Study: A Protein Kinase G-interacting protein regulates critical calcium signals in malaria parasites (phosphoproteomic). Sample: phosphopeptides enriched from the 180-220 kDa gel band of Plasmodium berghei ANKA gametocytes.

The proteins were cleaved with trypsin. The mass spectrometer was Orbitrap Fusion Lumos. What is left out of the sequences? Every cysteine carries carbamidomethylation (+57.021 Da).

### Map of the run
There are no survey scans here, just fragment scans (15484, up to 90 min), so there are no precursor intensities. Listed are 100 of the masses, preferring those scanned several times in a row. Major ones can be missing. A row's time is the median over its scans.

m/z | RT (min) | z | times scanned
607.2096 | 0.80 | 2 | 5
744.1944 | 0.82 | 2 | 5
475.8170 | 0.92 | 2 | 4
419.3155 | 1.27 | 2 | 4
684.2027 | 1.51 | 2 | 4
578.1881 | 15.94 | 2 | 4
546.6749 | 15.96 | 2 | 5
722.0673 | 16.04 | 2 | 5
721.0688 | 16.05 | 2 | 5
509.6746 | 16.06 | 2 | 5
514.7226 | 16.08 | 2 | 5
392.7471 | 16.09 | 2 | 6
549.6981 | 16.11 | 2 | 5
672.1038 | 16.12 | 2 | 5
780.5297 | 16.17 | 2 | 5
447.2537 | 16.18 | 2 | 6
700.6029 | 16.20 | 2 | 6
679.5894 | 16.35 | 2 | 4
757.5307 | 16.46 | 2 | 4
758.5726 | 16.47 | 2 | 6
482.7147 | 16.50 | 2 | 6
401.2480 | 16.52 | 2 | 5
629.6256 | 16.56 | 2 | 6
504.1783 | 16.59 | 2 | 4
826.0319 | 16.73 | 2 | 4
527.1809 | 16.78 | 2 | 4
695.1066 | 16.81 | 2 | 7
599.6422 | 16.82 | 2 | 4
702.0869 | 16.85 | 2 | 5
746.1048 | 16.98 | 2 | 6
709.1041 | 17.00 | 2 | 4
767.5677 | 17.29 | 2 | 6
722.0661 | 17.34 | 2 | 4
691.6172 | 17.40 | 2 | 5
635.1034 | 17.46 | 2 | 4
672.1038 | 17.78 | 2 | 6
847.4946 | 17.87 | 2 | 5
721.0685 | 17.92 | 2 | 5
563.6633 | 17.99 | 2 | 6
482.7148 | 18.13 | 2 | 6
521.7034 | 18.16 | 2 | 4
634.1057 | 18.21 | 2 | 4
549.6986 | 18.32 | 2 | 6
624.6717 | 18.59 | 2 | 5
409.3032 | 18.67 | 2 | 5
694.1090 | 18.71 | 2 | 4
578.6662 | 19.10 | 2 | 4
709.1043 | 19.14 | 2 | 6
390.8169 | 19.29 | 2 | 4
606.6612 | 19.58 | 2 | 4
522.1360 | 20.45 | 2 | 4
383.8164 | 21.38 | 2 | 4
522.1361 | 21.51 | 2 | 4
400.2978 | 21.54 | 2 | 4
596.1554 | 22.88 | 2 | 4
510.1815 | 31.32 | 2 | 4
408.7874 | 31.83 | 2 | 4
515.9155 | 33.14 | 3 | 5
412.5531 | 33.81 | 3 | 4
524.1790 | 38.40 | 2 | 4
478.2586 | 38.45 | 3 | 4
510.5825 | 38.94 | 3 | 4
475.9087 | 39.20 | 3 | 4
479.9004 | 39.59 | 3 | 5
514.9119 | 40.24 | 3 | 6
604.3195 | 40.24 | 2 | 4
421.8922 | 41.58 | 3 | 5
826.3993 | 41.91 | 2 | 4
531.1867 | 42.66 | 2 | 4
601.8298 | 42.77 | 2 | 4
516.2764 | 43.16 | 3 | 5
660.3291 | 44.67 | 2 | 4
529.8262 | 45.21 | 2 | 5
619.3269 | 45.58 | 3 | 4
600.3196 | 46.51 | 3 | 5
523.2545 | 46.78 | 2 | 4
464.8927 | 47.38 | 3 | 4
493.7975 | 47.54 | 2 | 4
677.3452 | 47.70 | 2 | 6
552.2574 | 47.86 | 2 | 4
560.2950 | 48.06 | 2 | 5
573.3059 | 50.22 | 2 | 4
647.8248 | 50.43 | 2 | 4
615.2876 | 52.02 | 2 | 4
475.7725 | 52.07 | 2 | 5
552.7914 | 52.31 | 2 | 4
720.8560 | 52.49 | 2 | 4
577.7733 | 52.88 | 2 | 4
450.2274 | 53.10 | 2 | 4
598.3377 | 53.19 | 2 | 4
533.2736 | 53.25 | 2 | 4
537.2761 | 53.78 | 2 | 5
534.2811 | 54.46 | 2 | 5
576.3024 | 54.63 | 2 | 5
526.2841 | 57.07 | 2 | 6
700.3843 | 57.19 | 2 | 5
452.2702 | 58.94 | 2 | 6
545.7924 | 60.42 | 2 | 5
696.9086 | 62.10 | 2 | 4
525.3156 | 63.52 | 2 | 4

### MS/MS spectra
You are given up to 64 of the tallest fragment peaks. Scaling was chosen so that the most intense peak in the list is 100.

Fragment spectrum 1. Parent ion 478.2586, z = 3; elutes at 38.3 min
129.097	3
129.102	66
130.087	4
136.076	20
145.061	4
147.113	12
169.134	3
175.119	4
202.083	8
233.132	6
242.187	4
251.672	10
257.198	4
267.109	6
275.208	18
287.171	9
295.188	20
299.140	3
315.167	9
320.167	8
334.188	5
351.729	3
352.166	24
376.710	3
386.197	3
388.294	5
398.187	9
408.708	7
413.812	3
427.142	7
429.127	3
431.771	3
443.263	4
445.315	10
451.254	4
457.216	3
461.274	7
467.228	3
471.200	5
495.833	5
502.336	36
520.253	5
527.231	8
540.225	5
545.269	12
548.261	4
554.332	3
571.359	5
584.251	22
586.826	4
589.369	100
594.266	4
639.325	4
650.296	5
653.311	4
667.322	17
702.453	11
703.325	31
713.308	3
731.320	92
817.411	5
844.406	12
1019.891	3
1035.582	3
Putative IDs:
1) M[+15.9949]LHEGFISGGLKK (prob. 0.99)
Protein: LCCL domain-containing protein (PBANKA_1035200, A0A509ANB6)
Interpreted peaks: [(147.113, "y1"), (275.208, "y2"), (388.294, "y3"), (445.315, "y4"), (502.336, "y5"), (251.672, "y5 2+"), (589.369, "y6"), (295.188, "y6 2+"), (702.453, "y7"), (351.729, "y7 2+"), (1035.582, "y10"), (586.826, "y11 2+"), (398.187, "b3"), (527.231, "b4"), (584.251, "b5"), (731.320, "b6"), (844.406, "b7"), (129.102, "y1-H2O"), (130.087, "y1-NH3"), (257.198, "y2-H2O"), (571.359, "y6-H2O"), (334.188, "b3-CH4SO"), (520.253, "b5-CH4SO"), (667.322, "b6-CH4SO"), (713.308, "b6-H2O"), (457.216, "b8-H2O 2+"), (233.132, "a2"), (703.325, "a6"), (145.061, "internal-SG"), (202.083, "internal-SGG"), (242.187, "internal-LK"), (267.109, "internal-HE"), (315.167, "internal-ISGG"), (471.200, "internal-HEGF")]

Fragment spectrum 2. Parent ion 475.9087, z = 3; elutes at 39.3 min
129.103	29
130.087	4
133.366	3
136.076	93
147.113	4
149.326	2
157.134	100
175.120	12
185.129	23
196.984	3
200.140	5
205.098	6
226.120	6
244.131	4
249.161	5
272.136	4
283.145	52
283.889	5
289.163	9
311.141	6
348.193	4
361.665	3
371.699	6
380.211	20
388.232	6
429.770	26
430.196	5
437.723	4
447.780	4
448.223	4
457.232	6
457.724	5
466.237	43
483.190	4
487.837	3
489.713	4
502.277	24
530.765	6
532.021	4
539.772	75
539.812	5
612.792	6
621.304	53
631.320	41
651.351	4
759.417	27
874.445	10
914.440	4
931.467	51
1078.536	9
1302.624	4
Putative IDs:
1) AIYFGDKENVNR (prob. 0.99)
Protein: Eukaryotic translation initiation factor 3 subunit A (PBANKA_1428700, A0A509AUK4)
Interpreted peaks: [(175.120, "y1"), (289.163, "y2"), (388.232, "y3"), (502.277, "y4"), (631.320, "y5"), (759.417, "y6"), (380.211, "y6 2+"), (874.445, "y7"), (437.723, "y7 2+"), (931.467, "y8"), (466.237, "y8 2+"), (1078.536, "y9"), (539.772, "y9 2+"), (621.304, "y10 2+"), (185.129, "b2"), (348.193, "b3"), (272.136, "y2-NH3"), (371.699, "y6-NH3 2+"), (914.440, "y8-NH3"), (457.232, "y8-H2O 2+"), (457.724, "y8-NH3 2+"), (530.765, "y9-H2O 2+"), (612.792, "y10-NH3 2+"), (157.134, "a2"), (205.098, "internal-FG"), (244.131, "internal-DK"), (283.145, "internal-YF-CO"), (311.141, "internal-YF"), (430.196, "internal-GDKE"), (448.223, "internal-FGDK"), (483.190, "internal-YFGD"), (136.076, "immonium Y")]

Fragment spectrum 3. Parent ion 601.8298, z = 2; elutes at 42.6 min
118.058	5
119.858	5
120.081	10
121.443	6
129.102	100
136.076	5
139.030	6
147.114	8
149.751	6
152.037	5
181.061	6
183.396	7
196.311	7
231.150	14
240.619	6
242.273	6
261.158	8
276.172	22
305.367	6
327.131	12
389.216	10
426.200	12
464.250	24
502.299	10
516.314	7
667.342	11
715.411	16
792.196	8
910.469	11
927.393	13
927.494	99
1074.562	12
Putative IDs:
1) KFPDNVLQNK (prob. 0.99)
Protein: HTH OST-type domain-containing protein (PBANKA_1115200, A0A509AM20)
Interpreted peaks: [(147.114, "y1"), (261.158, "y2"), (389.216, "y3"), (502.299, "y4"), (715.411, "y6"), (927.494, "y8"), (464.250, "y8 2+"), (1074.562, "y9"), (276.172, "b2"), (129.102, "y1-H2O"), (910.469, "y8-NH3"), (327.131, "internal-PDN"), (426.200, "internal-PDNV"), (667.342, "internal-PDNVLQ"), (120.081, "immonium F")]

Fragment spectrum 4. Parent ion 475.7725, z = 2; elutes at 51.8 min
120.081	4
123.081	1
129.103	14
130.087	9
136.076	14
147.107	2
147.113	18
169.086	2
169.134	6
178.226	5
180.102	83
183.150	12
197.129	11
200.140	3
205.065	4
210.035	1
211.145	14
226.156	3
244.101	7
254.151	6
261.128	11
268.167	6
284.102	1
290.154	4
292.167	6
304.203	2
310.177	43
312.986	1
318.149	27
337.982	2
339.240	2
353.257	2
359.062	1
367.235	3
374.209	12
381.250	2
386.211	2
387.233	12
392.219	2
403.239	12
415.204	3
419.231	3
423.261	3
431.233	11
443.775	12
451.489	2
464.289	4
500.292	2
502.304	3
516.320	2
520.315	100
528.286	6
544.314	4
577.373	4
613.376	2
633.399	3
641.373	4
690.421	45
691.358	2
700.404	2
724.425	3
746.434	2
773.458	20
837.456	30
Putative IDs:
1) IM[+15.9949]GIPIYK (prob. 0.99)
Protein: ATP-dependent 6-phosphofructokinase, putative (PBANKA_0919900, A0A509AK36)
Interpreted peaks: [(147.113, "y1"), (310.177, "y2"), (423.261, "y3"), (520.315, "y4"), (633.399, "y5"), (690.421, "y6"), (837.456, "y7"), (419.231, "y7 2+"), (261.128, "b2"), (318.149, "b3"), (431.233, "b4"), (528.286, "b5"), (641.373, "b6"), (129.103, "y1-H2O"), (130.087, "y1-NH3"), (292.167, "y2-H2O"), (502.304, "y4-H2O"), (773.458, "y7-CH4SO"), (387.233, "y7-CH4SO 2+"), (197.129, "b2-CH4SO"), (254.151, "b3-CH4SO"), (367.235, "b4-CH4SO"), (464.289, "b5-CH4SO"), (577.373, "b6-CH4SO"), (290.154, "a3"), (403.239, "a4"), (500.292, "a5"), (613.376, "a6"), (443.775, "p-CH4SO 2+"), (183.150, "internal-IP-CO"), (205.065, "internal-M[+15.9949]G"), (211.145, "internal-IP"), (268.167, "internal-GIP"), (374.209, "internal-PIY"), (381.250, "internal-GIPI"), (415.204, "internal-M[+15.9949]GIP"), (136.076, "immonium Y")]

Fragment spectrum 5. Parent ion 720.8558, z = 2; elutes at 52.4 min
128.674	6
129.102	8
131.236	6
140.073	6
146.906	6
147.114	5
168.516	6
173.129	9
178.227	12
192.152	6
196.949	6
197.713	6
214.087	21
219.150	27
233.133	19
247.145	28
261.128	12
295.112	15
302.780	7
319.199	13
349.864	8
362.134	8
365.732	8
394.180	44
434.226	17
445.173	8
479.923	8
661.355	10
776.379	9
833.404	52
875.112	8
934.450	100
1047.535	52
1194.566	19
Putative IDs:
1) VFM[+15.9949]ITGDNIDTAK (prob. 0.99)
Protein: P-type Ca(2+) transporter (PBANKA_0207000, A0A509ADJ6)
Interpreted peaks: [(147.114, "y1"), (319.199, "y3"), (434.226, "y4"), (661.355, "y6"), (776.379, "y7"), (833.404, "y8"), (934.450, "y9"), (1047.535, "y10"), (1194.566, "y11"), (247.145, "b2"), (394.180, "b3"), (129.102, "y1-H2O"), (219.150, "a2"), (233.133, "internal-M[+15.9949]I-CO"), (261.128, "internal-M[+15.9949]I"), (295.112, "internal-FM[+15.9949]")]

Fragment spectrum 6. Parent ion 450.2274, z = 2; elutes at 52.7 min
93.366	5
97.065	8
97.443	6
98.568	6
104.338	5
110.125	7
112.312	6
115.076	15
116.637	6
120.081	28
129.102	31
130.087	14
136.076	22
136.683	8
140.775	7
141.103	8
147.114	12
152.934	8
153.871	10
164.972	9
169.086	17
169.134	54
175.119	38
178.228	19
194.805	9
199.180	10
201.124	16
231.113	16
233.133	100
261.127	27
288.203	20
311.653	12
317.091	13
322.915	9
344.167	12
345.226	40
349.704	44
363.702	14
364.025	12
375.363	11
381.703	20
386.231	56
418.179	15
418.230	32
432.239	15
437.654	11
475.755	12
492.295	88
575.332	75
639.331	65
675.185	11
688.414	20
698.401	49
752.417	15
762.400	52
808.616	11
Putative IDs:
1) M[+15.9949]LM[+15.9949]FGLR (prob. 0.99)
Protein: Glideosome-associated connector (PBANKA_1137800, A0A509APX7)
Interpreted peaks: [(175.119, "y1"), (288.203, "y2"), (345.226, "y3"), (492.295, "y4"), (639.331, "y5"), (752.417, "y6"), (261.127, "b2"), (575.332, "y5-CH4SO"), (311.653, "y5-NH3 2+"), (688.414, "y6-CH4SO"), (344.167, "b3-CH4SO"), (233.133, "a2"), (418.230, "p-CH4SO 2+"), (120.081, "immonium F")]

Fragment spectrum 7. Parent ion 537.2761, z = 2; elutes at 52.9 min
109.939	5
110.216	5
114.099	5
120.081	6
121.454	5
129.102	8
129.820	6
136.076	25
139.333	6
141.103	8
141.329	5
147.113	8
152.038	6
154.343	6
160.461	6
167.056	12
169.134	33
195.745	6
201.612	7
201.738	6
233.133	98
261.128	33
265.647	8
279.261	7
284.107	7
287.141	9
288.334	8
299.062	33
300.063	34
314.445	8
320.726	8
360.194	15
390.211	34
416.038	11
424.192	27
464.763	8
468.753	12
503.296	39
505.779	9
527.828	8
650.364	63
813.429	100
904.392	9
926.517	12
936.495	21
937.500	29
Putative IDs:
1) M[+15.9949]LYFISQR (prob. 0.99)
Protein: nucleoside-diphosphate kinase (PBANKA_0104400, A0A509AAB1)
Interpreted peaks: [(390.211, "y3"), (503.296, "y4"), (650.364, "y5"), (813.429, "y6"), (926.517, "y7"), (261.128, "b2"), (424.192, "b3"), (360.194, "b3-CH4SO"), (233.133, "a2"), (120.081, "immonium F"), (136.076, "immonium Y")]

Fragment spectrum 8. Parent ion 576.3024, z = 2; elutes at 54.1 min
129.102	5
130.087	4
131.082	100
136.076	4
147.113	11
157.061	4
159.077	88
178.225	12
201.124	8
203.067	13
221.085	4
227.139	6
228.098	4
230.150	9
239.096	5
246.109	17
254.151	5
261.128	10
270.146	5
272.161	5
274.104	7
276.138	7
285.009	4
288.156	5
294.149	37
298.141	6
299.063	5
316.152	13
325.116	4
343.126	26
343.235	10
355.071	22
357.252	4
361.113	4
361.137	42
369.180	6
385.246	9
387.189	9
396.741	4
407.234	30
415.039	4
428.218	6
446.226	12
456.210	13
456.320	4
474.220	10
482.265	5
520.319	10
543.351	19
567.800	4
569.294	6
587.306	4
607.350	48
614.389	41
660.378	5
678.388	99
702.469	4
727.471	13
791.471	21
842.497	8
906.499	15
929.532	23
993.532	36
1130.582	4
Putative IDs:
1) SASDIASIIM[+15.9949]K (prob. 0.99)
Protein: FACT complex subunit (PBANKA_1232200, A0A509ANT9)
Interpreted peaks: [(147.113, "y1"), (294.149, "y2"), (407.234, "y3"), (520.319, "y4"), (607.350, "y5"), (678.388, "y6"), (791.471, "y7"), (906.499, "y8"), (993.532, "y9"), (159.077, "b2"), (246.109, "b3"), (361.137, "b4"), (474.220, "b5"), (129.102, "y1-H2O"), (130.087, "y1-NH3"), (230.150, "y2-CH4SO"), (276.138, "y2-H2O"), (343.235, "y3-CH4SO"), (456.320, "y4-CH4SO"), (543.351, "y5-CH4SO"), (614.389, "y6-CH4SO"), (660.378, "y6-H2O"), (727.471, "y7-CH4SO"), (842.497, "y8-CH4SO"), (929.532, "y9-CH4SO"), (228.098, "b3-H2O"), (343.126, "b4-H2O"), (456.210, "b5-H2O"), (131.082, "a2"), (446.226, "a5"), (201.124, "internal-SI"), (203.067, "internal-SD"), (254.151, "internal-IAS-H2O"), (261.128, "internal-IM[+15.9949]"), (272.161, "internal-IAS"), (274.104, "internal-ASD"), (298.141, "internal-SDI-H2O"), (316.152, "internal-SDI"), (385.246, "internal-IASI"), (387.189, "internal-ASDI")]

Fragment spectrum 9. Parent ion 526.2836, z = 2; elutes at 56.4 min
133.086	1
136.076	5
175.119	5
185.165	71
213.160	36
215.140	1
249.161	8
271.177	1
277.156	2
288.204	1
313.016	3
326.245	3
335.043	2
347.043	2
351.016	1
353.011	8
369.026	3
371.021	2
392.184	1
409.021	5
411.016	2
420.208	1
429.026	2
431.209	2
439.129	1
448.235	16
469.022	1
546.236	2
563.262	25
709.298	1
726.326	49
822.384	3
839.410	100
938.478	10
Putative IDs:
1) LVLYDCLR (prob. 0.99)
Protein: LCCL domain-containing protein (PBANKA_1300700, A0A509API0)
Interpreted peaks: [(175.119, "y1"), (288.204, "y2"), (448.235, "y3"), (563.262, "y4"), (726.326, "y5"), (839.410, "y6"), (420.208, "y6 2+"), (938.478, "y7"), (213.160, "b2"), (326.245, "b3"), (271.177, "y2-NH3"), (431.209, "y3-NH3"), (546.236, "y4-NH3"), (709.298, "y5-NH3"), (822.384, "y6-NH3"), (185.165, "a2"), (249.161, "internal-LY-CO"), (277.156, "internal-LY"), (392.184, "internal-LYD"), (439.129, "internal-YDC"), (136.076, "immonium Y")]

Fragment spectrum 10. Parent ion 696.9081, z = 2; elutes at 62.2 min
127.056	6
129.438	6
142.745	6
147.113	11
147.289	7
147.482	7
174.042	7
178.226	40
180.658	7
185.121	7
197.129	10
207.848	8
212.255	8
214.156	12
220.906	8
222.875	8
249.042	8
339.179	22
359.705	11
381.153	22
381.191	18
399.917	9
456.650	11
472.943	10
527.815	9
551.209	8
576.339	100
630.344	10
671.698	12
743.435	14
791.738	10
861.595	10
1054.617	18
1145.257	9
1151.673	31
Putative IDs:
1) QLPPTIISPDAIK (prob. 0.90)
Protein: Erythrocyte membrane-associated antigen, putative (PBANKA_0801200, A0A509AI48)
Interpreted peaks: [(147.113, "y1"), (630.344, "y6"), (743.435, "y7"), (1054.617, "y10"), (527.815, "y10 2+"), (1151.673, "y11"), (576.339, "y11 2+"), (214.156, "a2")]

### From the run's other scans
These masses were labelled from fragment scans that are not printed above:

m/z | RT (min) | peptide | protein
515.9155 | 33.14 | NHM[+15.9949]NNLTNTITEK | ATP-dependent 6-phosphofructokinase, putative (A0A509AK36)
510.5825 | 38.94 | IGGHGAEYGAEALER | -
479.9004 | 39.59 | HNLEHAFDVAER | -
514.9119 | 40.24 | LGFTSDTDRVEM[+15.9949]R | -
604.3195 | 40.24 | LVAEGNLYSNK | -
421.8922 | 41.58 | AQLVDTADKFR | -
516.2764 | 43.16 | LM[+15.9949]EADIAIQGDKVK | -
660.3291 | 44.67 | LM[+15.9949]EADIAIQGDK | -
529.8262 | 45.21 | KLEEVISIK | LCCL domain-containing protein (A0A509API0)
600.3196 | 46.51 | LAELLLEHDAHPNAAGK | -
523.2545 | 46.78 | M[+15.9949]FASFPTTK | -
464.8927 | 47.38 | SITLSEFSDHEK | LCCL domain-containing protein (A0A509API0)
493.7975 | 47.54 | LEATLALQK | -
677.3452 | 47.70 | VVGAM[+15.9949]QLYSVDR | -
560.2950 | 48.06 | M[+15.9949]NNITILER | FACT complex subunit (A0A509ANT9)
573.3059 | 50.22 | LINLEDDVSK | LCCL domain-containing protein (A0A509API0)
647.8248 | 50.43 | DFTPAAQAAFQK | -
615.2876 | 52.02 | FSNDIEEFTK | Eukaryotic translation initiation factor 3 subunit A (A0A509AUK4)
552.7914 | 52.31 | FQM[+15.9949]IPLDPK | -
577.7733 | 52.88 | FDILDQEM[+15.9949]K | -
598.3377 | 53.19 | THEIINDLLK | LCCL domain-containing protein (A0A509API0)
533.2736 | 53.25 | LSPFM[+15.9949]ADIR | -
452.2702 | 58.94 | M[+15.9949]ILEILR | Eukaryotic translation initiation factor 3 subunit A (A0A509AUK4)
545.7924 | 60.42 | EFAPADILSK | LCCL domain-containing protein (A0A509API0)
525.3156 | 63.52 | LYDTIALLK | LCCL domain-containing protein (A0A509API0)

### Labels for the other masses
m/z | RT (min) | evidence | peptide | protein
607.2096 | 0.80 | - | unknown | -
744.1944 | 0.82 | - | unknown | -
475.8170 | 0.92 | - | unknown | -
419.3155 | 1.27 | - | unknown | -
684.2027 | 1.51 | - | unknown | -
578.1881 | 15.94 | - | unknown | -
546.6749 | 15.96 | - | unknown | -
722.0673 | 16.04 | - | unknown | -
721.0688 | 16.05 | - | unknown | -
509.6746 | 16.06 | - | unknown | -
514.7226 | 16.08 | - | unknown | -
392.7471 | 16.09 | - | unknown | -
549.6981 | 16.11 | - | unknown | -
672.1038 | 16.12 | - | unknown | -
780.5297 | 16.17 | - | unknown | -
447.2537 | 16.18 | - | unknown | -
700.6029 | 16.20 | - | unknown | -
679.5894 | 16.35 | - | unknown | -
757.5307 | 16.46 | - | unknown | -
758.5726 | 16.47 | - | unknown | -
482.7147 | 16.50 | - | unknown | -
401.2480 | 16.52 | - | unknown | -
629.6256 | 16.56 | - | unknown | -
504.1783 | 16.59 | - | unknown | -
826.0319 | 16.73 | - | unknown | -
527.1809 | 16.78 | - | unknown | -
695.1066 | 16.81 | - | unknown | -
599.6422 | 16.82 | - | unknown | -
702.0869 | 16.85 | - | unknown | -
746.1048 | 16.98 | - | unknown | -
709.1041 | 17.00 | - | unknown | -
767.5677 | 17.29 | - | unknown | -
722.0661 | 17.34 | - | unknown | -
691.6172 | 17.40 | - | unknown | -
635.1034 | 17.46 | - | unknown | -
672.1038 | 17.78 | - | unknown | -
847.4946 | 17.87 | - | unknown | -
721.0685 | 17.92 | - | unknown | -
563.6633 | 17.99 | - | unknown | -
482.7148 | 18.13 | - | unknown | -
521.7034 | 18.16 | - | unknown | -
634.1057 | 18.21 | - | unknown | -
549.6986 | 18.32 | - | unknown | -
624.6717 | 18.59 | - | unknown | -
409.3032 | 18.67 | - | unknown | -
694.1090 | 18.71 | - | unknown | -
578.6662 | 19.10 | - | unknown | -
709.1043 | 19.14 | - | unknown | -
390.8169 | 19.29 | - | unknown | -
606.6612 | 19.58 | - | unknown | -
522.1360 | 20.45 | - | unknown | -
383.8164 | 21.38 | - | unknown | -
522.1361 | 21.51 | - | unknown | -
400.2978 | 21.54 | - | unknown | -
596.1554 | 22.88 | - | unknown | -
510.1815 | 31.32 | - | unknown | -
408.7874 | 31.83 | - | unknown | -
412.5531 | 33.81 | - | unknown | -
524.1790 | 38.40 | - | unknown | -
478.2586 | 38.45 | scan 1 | M[+15.9949]LHEGFISGGLKK | LCCL domain-containing protein (A0A509ANB6)
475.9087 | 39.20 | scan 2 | AIYFGDKENVNR | Eukaryotic translation initiation factor 3 subunit A (A0A509AUK4)
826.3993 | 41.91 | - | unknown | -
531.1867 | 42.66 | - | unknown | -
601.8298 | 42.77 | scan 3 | KFPDNVLQNK | HTH OST-type domain-containing protein (A0A509AM20)
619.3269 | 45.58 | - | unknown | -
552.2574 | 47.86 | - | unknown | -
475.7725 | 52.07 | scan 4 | IM[+15.9949]GIPIYK | ATP-dependent 6-phosphofructokinase, putative (A0A509AK36)
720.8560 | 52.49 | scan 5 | VFM[+15.9949]ITGDNIDTAK | P-type Ca(2+) transporter (A0A509ADJ6)
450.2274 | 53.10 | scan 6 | M[+15.9949]LM[+15.9949]FGLR | Glideosome-associated connector (A0A509APX7)
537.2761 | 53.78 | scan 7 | M[+15.9949]LYFISQR | nucleoside-diphosphate kinase (A0A509AAB1)
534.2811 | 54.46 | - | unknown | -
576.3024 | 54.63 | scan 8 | SASDIASIIM[+15.9949]K | FACT complex subunit (A0A509ANT9)
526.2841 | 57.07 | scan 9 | LVLYDCLR | LCCL domain-containing protein (A0A509API0)
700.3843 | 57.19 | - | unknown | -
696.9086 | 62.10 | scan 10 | QLPPTIISPDAIK | Erythrocyte membrane-associated antigen, putative (A0A509AI48)

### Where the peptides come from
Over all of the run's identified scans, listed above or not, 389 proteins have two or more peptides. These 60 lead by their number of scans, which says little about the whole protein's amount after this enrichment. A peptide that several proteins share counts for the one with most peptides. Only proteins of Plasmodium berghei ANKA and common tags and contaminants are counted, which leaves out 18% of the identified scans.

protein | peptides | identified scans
LCCL domain-containing protein (PBANKA_1300700, A0A509API0) | 47 | 90
Glideosome-associated connector (PBANKA_1137800, A0A509APX7) | 59 | 88
Dynein heavy chain, putative (PBANKA_0416100, A0A509AED0) | 77 | 81
Dynein heavy chain, putative (PBANKA_0507300, A0A509AIQ6) | 69 | 80
Eukaryotic translation initiation factor 3 subunit A (PBANKA_1428700, A0A509AUK4) | 40 | 74
glutamate synthase (NADH) (PBANKA_1009500, A0A509AMP0) | 62 | 73
Dynein heavy chain, putative (PBANKA_0214000, A0A509ADV1) | 59 | 66
Clathrin heavy chain (PBANKA_1434700, A0A509ARS1) | 46 | 62
Structural maintenance of chromosomes protein 1, putative (PBANKA_0917500, A0A509APU6) | 46 | 56
ATP-dependent 6-phosphofructokinase, putative (PBANKA_0919900, A0A509AK36) | 31 | 55
DNA polymerase (PBANKA_0613200, A0A509AH41) | 41 | 54
Osmiophilic body protein G377 (PBANKA_1463000, A0A509B231) | 44 | 52
LCCL domain-containing protein (PBANKA_1035200, A0A509ANB6) | 37 | 48
Uncharacterized protein (PBANKA_1120100, A0A509AKU7) | 33 | 48
FACT complex subunit (PBANKA_1232200, A0A509ANT9) | 28 | 48
Structural maintenance of chromosomes protein (PBANKA_1108700, A0A509ALR5) | 39 | 47
nucleoside-diphosphate kinase (PBANKA_0104400, A0A509AAB1) | 33 | 45
Dynein heavy chain, putative (PBANKA_0925400, A0A509AM69) | 40 | 43
Erythrocyte membrane-associated antigen, putative (PBANKA_0801200, A0A509AI48) | 31 | 43
carbamoyl-phosphate synthase (ammonia) (PBANKA_1406700, A0A509ARA6) | 33 | 42
WD repeat-containing protein 65, putative (PBANKA_1035700, A0A509AL87) | 35 | 41
Dynein beta chain, putative (PBANKA_1329200, A0A509ANT6) | 39 | 39
DNA topoisomerase 2 (PBANKA_1011400, A0A509AJ99) | 31 | 39
P-type sodium-transporting ATPase4 (PBANKA_0610400, A0A509AJJ3) | 25 | 34
Kinesin, putative (PBANKA_1458800, A0A509AVN2) | 28 | 31
Multidrug resistance protein 1, putative (PBANKA_1237800, A0A509ANP8) | 26 | 30
26S proteasome regulatory subunit RPN2, putative (PBANKA_1329700, A0A509ANM5) | 23 | 30
HTH OST-type domain-containing protein (PBANKA_1115200, A0A509AM20) | 23 | 30
DNA-directed DNA polymerase (PBANKA_1129100, A0A509AL31) | 25 | 28
E1-E2 ATPase, putative (PBANKA_1361600, A0A509AQP0) | 22 | 28
ATP-dependent RNA helicase DDX60, putative (PBANKA_0418000, A0A509AKV6) | 27 | 27
TOG domain-containing protein (PBANKA_1337500, A0A509AS96) | 25 | 27
Glutamate dehydrogenase, putative (PBANKA_1228200, A0A509ANY7) | 22 | 27
Spindle pole body protein, putative (PBANKA_0402100, A0A509ADS7) | 23 | 23
LCCL domain-containing protein, putative (PBANKA_0204500, A0A509AF04) | 20 | 23
Importin-7, putative (PBANKA_0803600, A0A509AHZ1) | 19 | 23
Dynein heavy chain, putative (PBANKA_0615700, A0A509AM44) | 22 | 22
DNA replication licensing factor MCM4 (PBANKA_1415600, A0A509AQA8) | 21 | 22
Uncharacterized protein (PBANKA_0406200, A0A509AFD5) | 20 | 22
Dynein heavy chain, putative (PBANKA_0601200, A0A509AER1) | 19 | 21
Protein SOC2 (PBANKA_1442200, A0A509ASE5) | 18 | 20
Uncharacterized protein (PBANKA_1308000, A0A509AN02) | 19 | 19
Repetitive organellar protein, putative (PBANKA_0301000, A0A509AHG7) | 19 | 19
Origin recognition complex subunit 3 N-terminal domain-containing protein (PBANKA_0513900, A0A509AGM7) | 19 | 19
Cilia- and flagella-associated protein 61 N-terminal domain-containing protein (PBANKA_1450400, A0A509ASL6) | 18 | 19
PHAX domain-containing protein, putative (PBANKA_0506100, A0A509AG33) | 18 | 19
Protein phosphatase PPM11, putative (PBANKA_0607400, A0A509AJ02) | 16 | 19
Serine repeat antigen 1 (PBANKA_0305100, A0A509AH14) | 15 | 19
P-type Ca(2+) transporter (PBANKA_0207000, A0A509ADJ6) | 14 | 19
MORN repeat protein, putative (PBANKA_1405000, A0A509AQY3) | 18 | 18
Uncharacterized protein (PBANKA_0307100, A0A509AH36) | 17 | 18
Probable ATP-dependent 6-phosphofructokinase (PBANKA_0816400, A0A509AID9) | 17 | 18
Condensin-2 complex subunit D3, putative (PBANKA_0913000, A0A509ALG6) | 16 | 18
DNA mismatch repair protein (PBANKA_1105100, A0A509ALY4) | 16 | 18
WD repeat-containing protein, putative (PBANKA_1428300, A0A509B079) | 16 | 18
2-oxoglutarate dehydrogenase E1 component, putative (PBANKA_0710100, A0A509AHD6) | 15 | 18
Eukaryotic translation initiation factor 3 subunit C (PBANKA_0604800, A0A509AGV6) | 14 | 18
HECT-type E3 ubiquitin transferase (PBANKA_0704500, A0A509AID3) | 17 | 17
Uncharacterized protein (PBANKA_1124800, A0A509APA4) | 17 | 17
Polyadenylate-binding protein-interacting protein 1, putative (PBANKA_0939600, A0A509AJ49) | 16 | 17